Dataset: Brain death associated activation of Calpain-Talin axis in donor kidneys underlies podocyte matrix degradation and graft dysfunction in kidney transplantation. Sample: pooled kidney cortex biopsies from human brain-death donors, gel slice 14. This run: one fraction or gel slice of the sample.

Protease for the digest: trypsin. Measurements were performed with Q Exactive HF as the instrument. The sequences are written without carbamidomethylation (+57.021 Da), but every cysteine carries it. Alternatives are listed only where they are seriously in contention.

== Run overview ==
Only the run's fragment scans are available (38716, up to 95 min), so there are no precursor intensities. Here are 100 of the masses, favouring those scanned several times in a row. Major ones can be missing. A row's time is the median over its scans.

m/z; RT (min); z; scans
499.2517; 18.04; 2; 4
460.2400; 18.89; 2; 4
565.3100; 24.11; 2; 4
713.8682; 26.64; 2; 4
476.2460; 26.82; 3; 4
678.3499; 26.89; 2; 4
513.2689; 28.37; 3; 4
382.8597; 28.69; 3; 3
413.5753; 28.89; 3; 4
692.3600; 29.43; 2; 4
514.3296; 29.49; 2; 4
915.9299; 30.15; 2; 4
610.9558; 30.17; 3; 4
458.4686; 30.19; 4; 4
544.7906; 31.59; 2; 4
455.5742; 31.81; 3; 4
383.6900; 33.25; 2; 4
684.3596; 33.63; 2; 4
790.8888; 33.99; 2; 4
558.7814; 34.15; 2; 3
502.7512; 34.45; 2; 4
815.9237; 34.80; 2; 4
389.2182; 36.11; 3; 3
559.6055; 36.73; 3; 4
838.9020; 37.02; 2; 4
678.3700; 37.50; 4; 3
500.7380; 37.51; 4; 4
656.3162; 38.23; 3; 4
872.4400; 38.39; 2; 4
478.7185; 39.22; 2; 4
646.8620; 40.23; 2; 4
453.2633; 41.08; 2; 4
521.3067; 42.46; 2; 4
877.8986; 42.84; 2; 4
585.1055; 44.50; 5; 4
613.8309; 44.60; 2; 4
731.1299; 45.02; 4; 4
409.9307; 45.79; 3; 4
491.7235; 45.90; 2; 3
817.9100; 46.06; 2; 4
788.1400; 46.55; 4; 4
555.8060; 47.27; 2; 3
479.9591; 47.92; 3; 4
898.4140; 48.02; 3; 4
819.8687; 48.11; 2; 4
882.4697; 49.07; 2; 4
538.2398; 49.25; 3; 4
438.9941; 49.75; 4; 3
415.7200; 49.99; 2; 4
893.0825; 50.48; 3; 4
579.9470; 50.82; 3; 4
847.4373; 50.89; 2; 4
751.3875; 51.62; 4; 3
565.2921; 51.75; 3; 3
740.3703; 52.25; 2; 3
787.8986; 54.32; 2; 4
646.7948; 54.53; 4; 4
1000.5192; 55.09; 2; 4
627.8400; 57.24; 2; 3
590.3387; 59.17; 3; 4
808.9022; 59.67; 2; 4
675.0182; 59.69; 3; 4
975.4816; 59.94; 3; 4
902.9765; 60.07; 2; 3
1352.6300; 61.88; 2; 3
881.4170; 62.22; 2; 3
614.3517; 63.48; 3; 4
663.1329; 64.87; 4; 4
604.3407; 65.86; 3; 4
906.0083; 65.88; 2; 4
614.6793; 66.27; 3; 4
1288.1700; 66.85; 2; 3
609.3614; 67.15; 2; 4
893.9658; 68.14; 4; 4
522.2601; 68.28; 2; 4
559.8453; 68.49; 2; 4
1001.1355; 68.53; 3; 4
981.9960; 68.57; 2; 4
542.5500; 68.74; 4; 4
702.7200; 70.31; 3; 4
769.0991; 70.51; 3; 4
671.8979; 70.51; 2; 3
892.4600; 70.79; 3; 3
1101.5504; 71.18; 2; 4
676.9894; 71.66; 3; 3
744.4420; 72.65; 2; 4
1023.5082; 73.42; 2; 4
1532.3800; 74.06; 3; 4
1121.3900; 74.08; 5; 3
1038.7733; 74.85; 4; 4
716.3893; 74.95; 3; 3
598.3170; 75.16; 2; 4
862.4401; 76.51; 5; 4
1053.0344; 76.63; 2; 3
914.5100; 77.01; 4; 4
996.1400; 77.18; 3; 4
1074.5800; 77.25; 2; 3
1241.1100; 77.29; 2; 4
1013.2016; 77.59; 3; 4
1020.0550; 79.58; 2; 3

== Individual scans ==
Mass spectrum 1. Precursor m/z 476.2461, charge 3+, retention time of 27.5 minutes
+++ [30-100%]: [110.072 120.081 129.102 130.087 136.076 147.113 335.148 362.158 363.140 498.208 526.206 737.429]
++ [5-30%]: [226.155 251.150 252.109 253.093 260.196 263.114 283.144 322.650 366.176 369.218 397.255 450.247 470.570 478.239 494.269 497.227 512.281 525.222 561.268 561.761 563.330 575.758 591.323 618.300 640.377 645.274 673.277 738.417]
Proposed peptides:
1. QGGHYFPKDHLK [99%]
Source protein: Glycine amidinotransferase, mitochondrial (GATM, P50440)
Interpreted peaks:
129.10,y1-H2O
120.08,imm. F
110.07,imm. H
130.09,y1-NH3
136.08,imm. Y
363.14,b4-NH3
526.21,b5-NH3
147.11,y1
737.43,y6
362.16,b4-H2O
575.76,b10-NH3^2+
673.28,b6-NH3
478.24,int(PKDH)
591.32,int(PKDHL)
253.09,int(DH)
397.26,y3
369.22,y6^2+
525.22,b5-H2O
251.15,int(HL)
512.28,y4
260.20,y2
366.18,int(DHL)
263.11,b5-H2O^2+
640.38,y5
226.16,int(PK)
494.27,y4-H2O
252.11,int(GGH)
470.57,precursor-NH3^3+

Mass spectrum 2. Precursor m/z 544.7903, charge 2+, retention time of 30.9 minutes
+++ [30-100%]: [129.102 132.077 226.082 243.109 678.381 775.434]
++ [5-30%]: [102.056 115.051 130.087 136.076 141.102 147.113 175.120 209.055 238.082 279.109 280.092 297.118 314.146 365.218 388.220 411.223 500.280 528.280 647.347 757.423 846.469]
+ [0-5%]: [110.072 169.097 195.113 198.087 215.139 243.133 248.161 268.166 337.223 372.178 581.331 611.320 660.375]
Proposed peptides:
1. NQAPPGLYTK [99%]
Source protein: Argininosuccinate synthase (ASS1, P00966)
Interpreted peaks:
775.43,y7
243.11,b2
226.08,b2-NH3
129.10,y1-H2O
678.38,y6
314.15,b3
846.47,y8
147.11,y1
297.12,b3-NH3
365.22,int(PPGL)
136.08,imm. Y
528.28,int(PPGLY)
411.22,y3
130.09,y1-NH3
757.42,y7-H2O
388.22,y7^2+
141.10,int(AP-CO)
268.17,int(PGL)
248.16,y2
660.38,y6-H2O
169.10,int(AP)
581.33,y5
195.11,int(PP)

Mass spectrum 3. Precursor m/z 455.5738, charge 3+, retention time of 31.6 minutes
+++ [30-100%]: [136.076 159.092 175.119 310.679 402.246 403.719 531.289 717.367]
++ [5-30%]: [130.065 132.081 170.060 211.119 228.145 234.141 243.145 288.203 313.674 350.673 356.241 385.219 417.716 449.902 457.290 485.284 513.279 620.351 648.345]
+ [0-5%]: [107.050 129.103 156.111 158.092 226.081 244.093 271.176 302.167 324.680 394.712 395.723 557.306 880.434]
Proposed peptides:
1. ARKEYWENLR [99%]
Source protein: Betaine--homocysteine S-methyltransferase 1 (BHMT, Q93088)
Interpreted peaks:
531.29,y4
159.09,imm. W
402.25,y3
136.08,imm. Y
717.37,y5
175.12,y1
485.28,b4
648.35,b5
620.35,a5
288.20,y2
513.28,y4-H2O
356.24,b3
211.12,b2-NH3
457.29,a4
385.22,y3-NH3
417.72,b6^2+
350.67,y5-NH3^2+
449.90,precursor-NH3^3+
234.14,b4-H2O^2+
243.15,b4^2+
228.15,b2
158.09,y1-NH3
324.68,b5^2+
880.43,y6
226.08,int(EN-H2O)
271.18,y2-NH3
244.09,int(EN)

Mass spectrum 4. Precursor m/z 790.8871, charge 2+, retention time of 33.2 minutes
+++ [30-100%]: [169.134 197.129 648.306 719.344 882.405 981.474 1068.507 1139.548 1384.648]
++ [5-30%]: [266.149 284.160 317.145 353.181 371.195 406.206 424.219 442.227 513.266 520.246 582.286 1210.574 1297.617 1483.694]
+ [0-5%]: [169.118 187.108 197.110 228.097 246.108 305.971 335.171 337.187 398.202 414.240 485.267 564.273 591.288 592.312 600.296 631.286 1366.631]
Proposed peptides:
1. PVSSAASVYAGAGGSGSR [99%]
Source protein: Keratin, type I cytoskeletal 18 (KRT18, P05783) (or a close relative)
Interpreted peaks:
169.13,a2
882.41,y10
1384.65,y16
1068.51,y12
1139.55,y13
197.13,b2
648.31,y8
719.34,y9
981.47,y11
284.16,b3
1210.57,y14
1297.62,y15
424.22,b5-H2O
371.20,b4
520.25,y6
353.18,b4-H2O
442.23,b5
266.15,b3-H2O
513.27,b6
582.29,b7-H2O
1483.69,y17
406.21,y4
317.15,int(SSAA)
228.10,int(SSA-H2O)
1366.63,y16-H2O
591.29,y7
246.11,int(SSA)
631.29,y8-NH3
600.30,b7
187.11,int(VS)

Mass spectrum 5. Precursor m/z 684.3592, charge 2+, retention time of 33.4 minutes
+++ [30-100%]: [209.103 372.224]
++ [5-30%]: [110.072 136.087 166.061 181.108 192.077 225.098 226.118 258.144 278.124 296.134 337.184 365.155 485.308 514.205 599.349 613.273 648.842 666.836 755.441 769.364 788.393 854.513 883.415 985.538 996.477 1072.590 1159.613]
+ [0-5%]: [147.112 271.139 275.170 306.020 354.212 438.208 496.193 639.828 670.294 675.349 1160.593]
Proposed peptides:
1. AHSSMVGVNLPQK [99%]
Source protein: Phosphoglycerate kinase 1 (PGK1, P00558)
Interpreted peaks:
209.10,b2
372.22,y3
1159.61,y11
181.11,a2
226.12,int(PQ)
755.44,y7
296.13,b3
110.07,imm. H
1072.59,y10
854.51,y8
485.31,y4
278.12,b3-H2O
613.27,b6
225.10,int(HS)
883.42,b9
648.84,y12^2+
599.35,y5
514.21,b5
365.16,b4-H2O
769.36,b8
996.48,b10
258.14,y2-NH3
985.54,y9
147.11,y1
275.17,y2
639.83,y12-H2O^2+
496.19,b5-H2O
670.29,b7
675.35,precursor-H2O^2+
354.21,y3-H2O
271.14,int(GVN)

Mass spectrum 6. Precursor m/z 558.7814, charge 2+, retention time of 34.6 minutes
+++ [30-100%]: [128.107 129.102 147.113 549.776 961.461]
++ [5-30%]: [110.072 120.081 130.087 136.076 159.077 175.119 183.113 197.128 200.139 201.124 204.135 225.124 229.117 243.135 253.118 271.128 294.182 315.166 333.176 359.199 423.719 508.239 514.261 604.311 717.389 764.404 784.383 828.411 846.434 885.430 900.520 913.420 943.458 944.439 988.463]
Proposed peptides:
1. [Acetyl]-LDELRDEGK [85%]
2. other [15%]
Source protein: Albumin (ALB, P02768)
Interpreted peaks:
129.10,y1-H2O
128.11,a1
961.46,y8
549.78,precursor-H2O^2+
147.11,y1
846.43,y7
130.09,y1-NH3
204.14,y2
717.39,y6
315.17,y3-H2O
333.18,y3
913.42,b7
423.72,y7^2+
784.38,b6
514.26,int(DELR)
253.12,b2-H2O
885.43,a7
944.44,y8-NH3
943.46,y8-H2O
271.13,b2
604.31,y5
359.20,y6^2+
243.14,a2

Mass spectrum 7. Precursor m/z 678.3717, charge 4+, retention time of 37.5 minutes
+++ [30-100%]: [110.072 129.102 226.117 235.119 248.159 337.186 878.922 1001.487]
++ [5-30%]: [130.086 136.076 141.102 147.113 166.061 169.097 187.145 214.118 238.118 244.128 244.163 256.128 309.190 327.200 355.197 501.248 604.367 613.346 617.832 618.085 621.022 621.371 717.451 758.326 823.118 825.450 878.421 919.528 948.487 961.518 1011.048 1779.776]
Proposed peptides:
1. DKPHVNVGTIGHVDHGKTTLTAAITK [90%]
Source protein: Elongation factor Tu, mitochondrial (TUFM, P49411)
Interpreted peaks:
129.10,y1-H2O
248.16,y2
226.12,b2-H2O
110.07,imm. H
147.11,y1
717.45,y7
604.37,y6
825.45,y16^2+
621.37,y12^2+
823.12,y24^3+
130.09,y1-NH3
948.49,b9
244.13,b2

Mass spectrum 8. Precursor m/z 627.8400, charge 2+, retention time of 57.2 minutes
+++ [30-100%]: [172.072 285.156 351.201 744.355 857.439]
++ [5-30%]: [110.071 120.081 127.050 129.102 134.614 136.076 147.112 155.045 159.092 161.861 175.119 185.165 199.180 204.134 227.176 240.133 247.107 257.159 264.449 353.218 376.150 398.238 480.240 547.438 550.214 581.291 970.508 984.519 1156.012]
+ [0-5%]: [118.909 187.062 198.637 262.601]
Proposed peptides:
1. GNLLIYTEFGK [99%]
Source protein: Homogentisate 1,2-dioxygenase (HGD, Q93099)
Interpreted peaks:
172.07,b2
285.16,b3
351.20,y3
744.36,y6
857.44,y7
581.29,y5
129.10,y1-H2O
120.08,imm. F
136.08,imm. Y
257.16,a3
398.24,b4
147.11,y1
155.05,b2-NH3
204.13,y2
480.24,y4
199.18,int(LL-CO)
227.18,int(LL)

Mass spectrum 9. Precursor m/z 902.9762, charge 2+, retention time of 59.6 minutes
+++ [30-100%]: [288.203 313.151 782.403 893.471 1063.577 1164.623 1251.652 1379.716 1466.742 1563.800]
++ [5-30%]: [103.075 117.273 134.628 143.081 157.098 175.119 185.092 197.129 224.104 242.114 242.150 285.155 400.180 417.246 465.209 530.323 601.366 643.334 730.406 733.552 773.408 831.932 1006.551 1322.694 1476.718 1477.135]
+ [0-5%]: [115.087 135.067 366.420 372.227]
Proposed peptides:
1. AAVPSGASTGIYEALELR [99%]
Source protein: Alpha-enolase (ENO1, P06733) (or a close relative)
Interpreted peaks:
1251.65,y11
1563.80,y15
893.47,y7
1063.58,y9
782.40,y15^2+
313.15,int(PSGA)
1164.62,y10
1466.74,y14
1379.72,y13
288.20,y2
242.11,int(PSG)
601.37,y5
185.09,int(PS)
143.08,b2
730.41,y6
224.10,int(PSG-H2O)
197.13,int(VP)
1322.69,y12
157.10,int(PS-CO)
175.12,y1
400.18,int(PSGAS)
417.25,y3
242.15,b3
1006.55,y8
530.32,y4
831.93,y16^2+
115.09,a2

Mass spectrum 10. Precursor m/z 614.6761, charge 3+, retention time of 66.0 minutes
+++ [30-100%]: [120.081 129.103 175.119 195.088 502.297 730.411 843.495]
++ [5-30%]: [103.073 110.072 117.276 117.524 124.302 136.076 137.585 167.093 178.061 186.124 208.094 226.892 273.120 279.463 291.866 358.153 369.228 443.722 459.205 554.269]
Proposed peptides:
1. GHYTIGKEIIDLVLDR [99%]
Source protein: Tubulin alpha-1B chain (TUBA1B, P68363) (or a close relative)
Interpreted peaks:
195.09,b2
730.41,y6
175.12,y1
843.50,y7
502.30,y4
358.15,b3
443.72,b8^2+
110.07,imm. H
186.12,int(GK)
459.21,b4
273.12,y2-NH3
167.09,a2
554.27,b5-H2O
136.08,imm. Y

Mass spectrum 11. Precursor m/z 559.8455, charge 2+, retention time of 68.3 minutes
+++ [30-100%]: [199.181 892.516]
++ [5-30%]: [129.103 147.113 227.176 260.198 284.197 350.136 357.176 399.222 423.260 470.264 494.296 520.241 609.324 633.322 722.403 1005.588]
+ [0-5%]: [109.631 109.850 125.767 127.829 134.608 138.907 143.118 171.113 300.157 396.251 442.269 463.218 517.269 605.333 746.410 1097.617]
Proposed peptides:
1. ILGLLDAYLK [99%]
Source protein: Elongation factor 1-gamma (EEF1G, P26641)
Interpreted peaks:
199.18,a2
892.52,y8
284.20,b3
227.18,b2
722.40,y6
494.30,y4
609.32,y5
423.26,y3
1005.59,y9
350.14,int(DAY)
260.20,y2
147.11,y1
129.10,y1-H2O
399.22,int(GLLD)
300.16,int(LDA)
143.12,int(LG-CO)
171.11,int(LG)
463.22,int(LDAY)

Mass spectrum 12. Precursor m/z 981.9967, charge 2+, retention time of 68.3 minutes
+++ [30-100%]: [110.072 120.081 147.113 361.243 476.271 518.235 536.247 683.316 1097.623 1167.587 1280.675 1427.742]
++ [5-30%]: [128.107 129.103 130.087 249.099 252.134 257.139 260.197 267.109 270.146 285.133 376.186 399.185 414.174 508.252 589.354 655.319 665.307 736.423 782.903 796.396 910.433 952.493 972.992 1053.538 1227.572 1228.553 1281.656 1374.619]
Proposed peptides:
1. [Acetyl]-LNEHFLNTTDFLDTIK [85%]
2. other [15%]
Source protein: Isocitrate dehydrogenase [NADP], mitochondrial (IDH2, P48735)
Interpreted peaks:
110.07,imm. H
536.25,b4
683.32,b5
147.11,y1
1280.68,y11
120.08,imm. F
518.24,b4-H2O
476.27,y4
1427.74,y12
1167.59,y10
361.24,y3
129.10,y1-H2O
1227.57,b10
736.42,y6
796.40,b6
260.20,y2
130.09,y1-NH3
252.13,b2-H2O
972.99,precursor-H2O^2+
665.31,b5-H2O
267.11,int(EH)
270.15,b2
128.11,a1
399.19,b3
782.90,y13^2+
508.25,a4
655.32,a5
285.13,int(HF)
952.49,y8
257.14,int(HF-CO)
1053.54,y9
910.43,b7
589.35,y5
1374.62,b11
414.17,int(EHF)
249.10,int(EH-H2O)
376.19,int(DFL)

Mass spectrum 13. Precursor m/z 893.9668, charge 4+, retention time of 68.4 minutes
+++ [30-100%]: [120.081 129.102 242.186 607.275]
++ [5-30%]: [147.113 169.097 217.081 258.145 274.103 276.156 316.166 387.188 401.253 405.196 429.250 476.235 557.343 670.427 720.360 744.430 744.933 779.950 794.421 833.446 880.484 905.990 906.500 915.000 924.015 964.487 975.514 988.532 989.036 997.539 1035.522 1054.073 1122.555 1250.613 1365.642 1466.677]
Proposed peptides:
1. LKPAFIKPYGTVTAANSSFLTDGASAMLIMAEEK [99%]
Source protein: Trifunctional enzyme subunit beta, mitochondrial (HADHB, P55084)
Interpreted peaks:
129.10,y1-H2O
120.08,imm. F
607.28,y5
242.19,b2
720.36,y6
476.24,y4
1122.56,y10
964.49,y8
833.45,y7
1035.52,y9
915.00,b18-H2O^2+
316.17,int(PAF)
779.95,b15^2+
387.19,y3-H2O
429.25,int(PAFI)
1365.64,y13
989.04,b19-NH3^2+
276.16,y2
405.20,y3
1250.61,y12
258.15,y2-H2O
924.02,b18^2+
997.54,b19^2+
1466.68,y14
557.34,b5
744.93,b14^2+ isotope
670.43,b6
988.53,b19-H2O^2+
169.10,int(PA)
274.10,int(TDG)
744.43,b14^2+
147.11,y1
1054.07,b20^2+
880.48,b17^2+
217.08,int(TD)

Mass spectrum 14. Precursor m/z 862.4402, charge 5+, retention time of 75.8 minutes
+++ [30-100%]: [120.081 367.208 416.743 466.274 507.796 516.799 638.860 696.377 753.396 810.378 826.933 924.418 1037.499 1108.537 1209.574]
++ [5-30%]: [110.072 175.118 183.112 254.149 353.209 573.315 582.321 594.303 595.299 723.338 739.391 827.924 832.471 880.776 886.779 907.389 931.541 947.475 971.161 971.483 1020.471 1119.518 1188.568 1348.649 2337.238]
Proposed peptides:
1. RAALPSHVVTMLDNFPTNLHPMSQLSAAVTALNSESNFAR [90%]
Source protein: Citrate synthase, mitochondrial (CS, O75390)
Interpreted peaks:
924.42,y8
826.93,b15^2+
753.40,b14^2+
1037.50,y9
367.21,b7^2+
810.38,y7
507.80,b10-H2O^2+
416.74,b8^2+
696.38,b13^2+
516.80,b10^2+
120.08,imm. F
1108.54,y10
1209.57,y11
466.27,b9^2+
638.86,b12^2+
573.32,b11-H2O^2+
723.34,y6
907.39,y8-NH3
582.32,b11^2+
886.78,b24^3+
1020.47,y9-NH3
594.30,y5
832.47,b8
175.12,y1
110.07,imm. H
931.54,b9

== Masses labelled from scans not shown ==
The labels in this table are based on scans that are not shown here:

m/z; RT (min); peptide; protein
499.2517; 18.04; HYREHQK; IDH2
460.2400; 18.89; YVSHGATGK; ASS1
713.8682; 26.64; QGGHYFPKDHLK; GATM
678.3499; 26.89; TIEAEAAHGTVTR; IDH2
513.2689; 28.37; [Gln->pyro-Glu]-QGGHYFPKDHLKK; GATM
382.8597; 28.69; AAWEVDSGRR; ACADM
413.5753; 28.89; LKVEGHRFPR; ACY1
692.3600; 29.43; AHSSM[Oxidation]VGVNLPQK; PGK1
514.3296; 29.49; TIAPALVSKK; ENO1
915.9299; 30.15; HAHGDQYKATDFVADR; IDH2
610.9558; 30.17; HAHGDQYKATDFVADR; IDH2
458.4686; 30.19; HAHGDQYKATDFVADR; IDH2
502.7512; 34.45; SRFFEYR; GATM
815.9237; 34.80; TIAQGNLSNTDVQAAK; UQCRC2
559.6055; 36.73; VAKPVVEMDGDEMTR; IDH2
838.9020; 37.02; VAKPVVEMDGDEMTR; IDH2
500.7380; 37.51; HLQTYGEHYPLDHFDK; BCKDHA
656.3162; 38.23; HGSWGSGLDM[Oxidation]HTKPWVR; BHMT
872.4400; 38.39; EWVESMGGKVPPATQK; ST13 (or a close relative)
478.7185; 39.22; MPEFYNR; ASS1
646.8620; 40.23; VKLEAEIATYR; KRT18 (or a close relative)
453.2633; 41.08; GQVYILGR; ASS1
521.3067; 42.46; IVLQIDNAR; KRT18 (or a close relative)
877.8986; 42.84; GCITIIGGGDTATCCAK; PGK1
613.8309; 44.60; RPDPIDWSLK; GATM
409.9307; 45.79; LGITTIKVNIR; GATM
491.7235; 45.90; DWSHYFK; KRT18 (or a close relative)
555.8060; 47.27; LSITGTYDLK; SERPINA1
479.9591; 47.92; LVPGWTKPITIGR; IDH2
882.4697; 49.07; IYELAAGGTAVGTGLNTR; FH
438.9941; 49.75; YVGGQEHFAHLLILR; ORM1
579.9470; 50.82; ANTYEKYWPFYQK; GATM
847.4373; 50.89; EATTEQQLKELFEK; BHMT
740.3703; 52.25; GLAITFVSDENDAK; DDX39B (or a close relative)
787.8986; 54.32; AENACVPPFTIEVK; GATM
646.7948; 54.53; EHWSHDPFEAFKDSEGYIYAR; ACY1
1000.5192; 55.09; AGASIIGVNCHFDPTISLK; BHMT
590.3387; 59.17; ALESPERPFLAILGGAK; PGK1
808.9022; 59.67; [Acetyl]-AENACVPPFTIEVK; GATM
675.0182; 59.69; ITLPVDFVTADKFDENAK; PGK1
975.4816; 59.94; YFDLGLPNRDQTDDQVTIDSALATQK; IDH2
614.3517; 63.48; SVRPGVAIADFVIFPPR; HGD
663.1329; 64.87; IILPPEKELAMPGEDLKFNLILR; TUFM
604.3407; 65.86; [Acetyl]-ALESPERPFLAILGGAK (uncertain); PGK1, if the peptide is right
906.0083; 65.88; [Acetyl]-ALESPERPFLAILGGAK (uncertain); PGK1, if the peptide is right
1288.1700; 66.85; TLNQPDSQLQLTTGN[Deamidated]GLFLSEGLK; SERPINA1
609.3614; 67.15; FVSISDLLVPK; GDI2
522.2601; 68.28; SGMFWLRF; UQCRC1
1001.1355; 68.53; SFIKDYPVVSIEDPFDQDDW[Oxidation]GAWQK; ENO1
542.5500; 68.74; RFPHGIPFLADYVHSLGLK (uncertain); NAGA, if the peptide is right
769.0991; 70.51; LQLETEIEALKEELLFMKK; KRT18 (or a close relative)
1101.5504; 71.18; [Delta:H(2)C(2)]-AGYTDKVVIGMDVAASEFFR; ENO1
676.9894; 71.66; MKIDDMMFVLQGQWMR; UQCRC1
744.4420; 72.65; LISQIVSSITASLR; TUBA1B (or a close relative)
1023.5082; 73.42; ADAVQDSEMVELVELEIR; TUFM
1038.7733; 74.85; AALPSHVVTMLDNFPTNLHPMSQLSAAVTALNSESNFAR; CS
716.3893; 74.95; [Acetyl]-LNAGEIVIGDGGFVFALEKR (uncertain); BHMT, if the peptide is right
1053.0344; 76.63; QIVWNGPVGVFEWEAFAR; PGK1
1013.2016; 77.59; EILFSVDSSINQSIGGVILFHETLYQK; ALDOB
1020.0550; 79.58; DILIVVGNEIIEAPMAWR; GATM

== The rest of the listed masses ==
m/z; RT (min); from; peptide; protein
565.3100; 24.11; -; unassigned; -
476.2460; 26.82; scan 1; QGGHYFPKDHLK; GATM
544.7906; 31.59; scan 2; NQAPPGLYTK; ASS1
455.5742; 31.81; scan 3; ARKEYWENLR; BHMT
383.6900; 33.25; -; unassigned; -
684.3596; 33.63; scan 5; AHSSMVGVNLPQK; PGK1
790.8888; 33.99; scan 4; PVSSAASVYAGAGGSGSR; KRT18 (or a close relative)
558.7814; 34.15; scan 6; [Acetyl]-LDELRDEGK; ALB
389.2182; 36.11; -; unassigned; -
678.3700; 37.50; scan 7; DKPHVNVGTIGHVDHGKTTLTAAITK; TUFM
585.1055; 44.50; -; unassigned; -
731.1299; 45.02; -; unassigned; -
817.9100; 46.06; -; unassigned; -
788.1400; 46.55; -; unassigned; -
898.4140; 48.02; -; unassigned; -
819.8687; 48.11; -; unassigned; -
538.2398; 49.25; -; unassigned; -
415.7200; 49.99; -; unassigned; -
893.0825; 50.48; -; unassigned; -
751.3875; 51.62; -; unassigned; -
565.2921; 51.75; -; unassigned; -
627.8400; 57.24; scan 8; GNLLIYTEFGK; HGD
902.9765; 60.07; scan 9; AAVPSGASTGIYEALELR; ENO1 (or a close relative)
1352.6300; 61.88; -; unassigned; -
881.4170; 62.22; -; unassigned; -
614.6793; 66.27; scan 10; GHYTIGKEIIDLVLDR; TUBA1B (or a close relative)
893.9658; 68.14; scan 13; LKPAFIKPYGTVTAANSSFLTDGASAMLIMAEEK; HADHB
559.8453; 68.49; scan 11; ILGLLDAYLK; EEF1G
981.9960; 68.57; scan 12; [Acetyl]-LNEHFLNTTDFLDTIK; IDH2
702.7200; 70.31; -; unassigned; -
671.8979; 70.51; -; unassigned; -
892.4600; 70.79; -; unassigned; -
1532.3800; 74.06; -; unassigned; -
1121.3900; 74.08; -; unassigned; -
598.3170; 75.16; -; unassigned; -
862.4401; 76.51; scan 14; RAALPSHVVTMLDNFPTNLHPMSQLSAAVTALNSESNFAR; CS
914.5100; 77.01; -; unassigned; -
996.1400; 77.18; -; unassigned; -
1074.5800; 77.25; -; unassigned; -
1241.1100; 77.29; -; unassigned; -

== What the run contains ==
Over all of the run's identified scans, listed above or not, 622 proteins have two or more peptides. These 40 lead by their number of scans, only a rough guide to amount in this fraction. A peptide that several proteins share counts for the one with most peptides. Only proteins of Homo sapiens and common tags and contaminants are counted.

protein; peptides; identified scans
Alpha-enolase (ENO1, P06733); 53; 419
Glycine amidinotransferase, mitochondrial (GATM, P50440); 59; 312
Elongation factor 1-alpha 1 (EEF1A1, P68104) (or a close relative); 39; 279
Betaine--homocysteine S-methyltransferase 1 (BHMT, Q93088); 38; 231
Argininosuccinate synthase (ASS1, P00966); 54; 216
Aminoacylase-1 (ACY1, Q03154); 40; 200
Isocitrate dehydrogenase [NADP], mitochondrial (IDH2, P48735); 49; 191
Keratin, type I cytoskeletal 18 (KRT18, P05783); 56; 151
Phosphoglycerate kinase 1 (PGK1, P00558); 48; 149
Elongation factor Tu, mitochondrial (TUFM, P49411); 41; 133
Trifunctional enzyme subunit beta, mitochondrial (HADHB, P55084); 41; 126
Na(+)/H(+) exchange regulatory cofactor NHE-RF1 (NHERF1, O14745); 40; 97
Cytochrome b-c1 complex subunit 1, mitochondrial (UQCRC1, P31930); 33; 86
Citrate synthase, mitochondrial (CS, O75390); 27; 79
Adenosylhomocysteinase (AHCY, P23526); 35; 78
NADH dehydrogenase [ubiquinone] iron-sulfur protein 2, mitochondrial (NDUFS2, O75306); 34; 69
Rab GDP dissociation inhibitor beta (GDI2, P50395); 40; 66
Fumarate hydratase, mitochondrial (FH, P07954); 29; 66
Cytochrome b-c1 complex subunit 2, mitochondrial (UQCRC2, P22695); 29; 66
Epoxide hydrolase 1 (EPHX1, P07099); 36; 62
Tubulin beta-4B chain (TUBB4B, P68371); 28; 62
Medium-chain specific acyl-CoA dehydrogenase, mitochondrial (ACADM, P11310); 32; 58
Elongation factor 1-gamma (EEF1G, P26641); 31; 58
Tubulin alpha-1B chain (TUBA1B, P68363) (or a close relative); 27; 56
Alpha-1-antitrypsin (SERPINA1, P01009); 27; 55
Isocitrate dehydrogenase [NADP] cytoplasmic (IDH1, O75874); 34; 54
Keratin, type II cytoskeletal 8 (KRT8, P05787); 37; 52
ATP synthase F(1) complex subunit alpha, mitochondrial (ATP5F1A, P25705); 35; 51
Acyl-coenzyme A thioesterase 2, mitochondrial (ACOT2, P49753); 26; 50
Eukaryotic initiation factor 4A-I (EIF4A1, P60842); 28; 49
Vimentin (VIM, P08670); 40; 47
Hydroxysteroid dehydrogenase-like protein 2 (HSDL2, Q6YN16); 27; 46
Fibrinogen gamma chain (FGG, P02679); 23; 46
Lupus La protein (SSB, P05455); 29; 45
Hydroxyproline dehydrogenase (PRODH2, Q9UF12); 26; 45
4-aminobutyrate aminotransferase, mitochondrial (ABAT, P80404); 32; 44
Hsc70-interacting protein (ST13, P50502); 28; 44
6-phosphogluconate dehydrogenase, decarboxylating (PGD, P52209); 32; 42
Actin, cytoplasmic 1 (ACTB, P60709); 26; 42
Flotillin-1 (FLOT1, O75955); 32; 40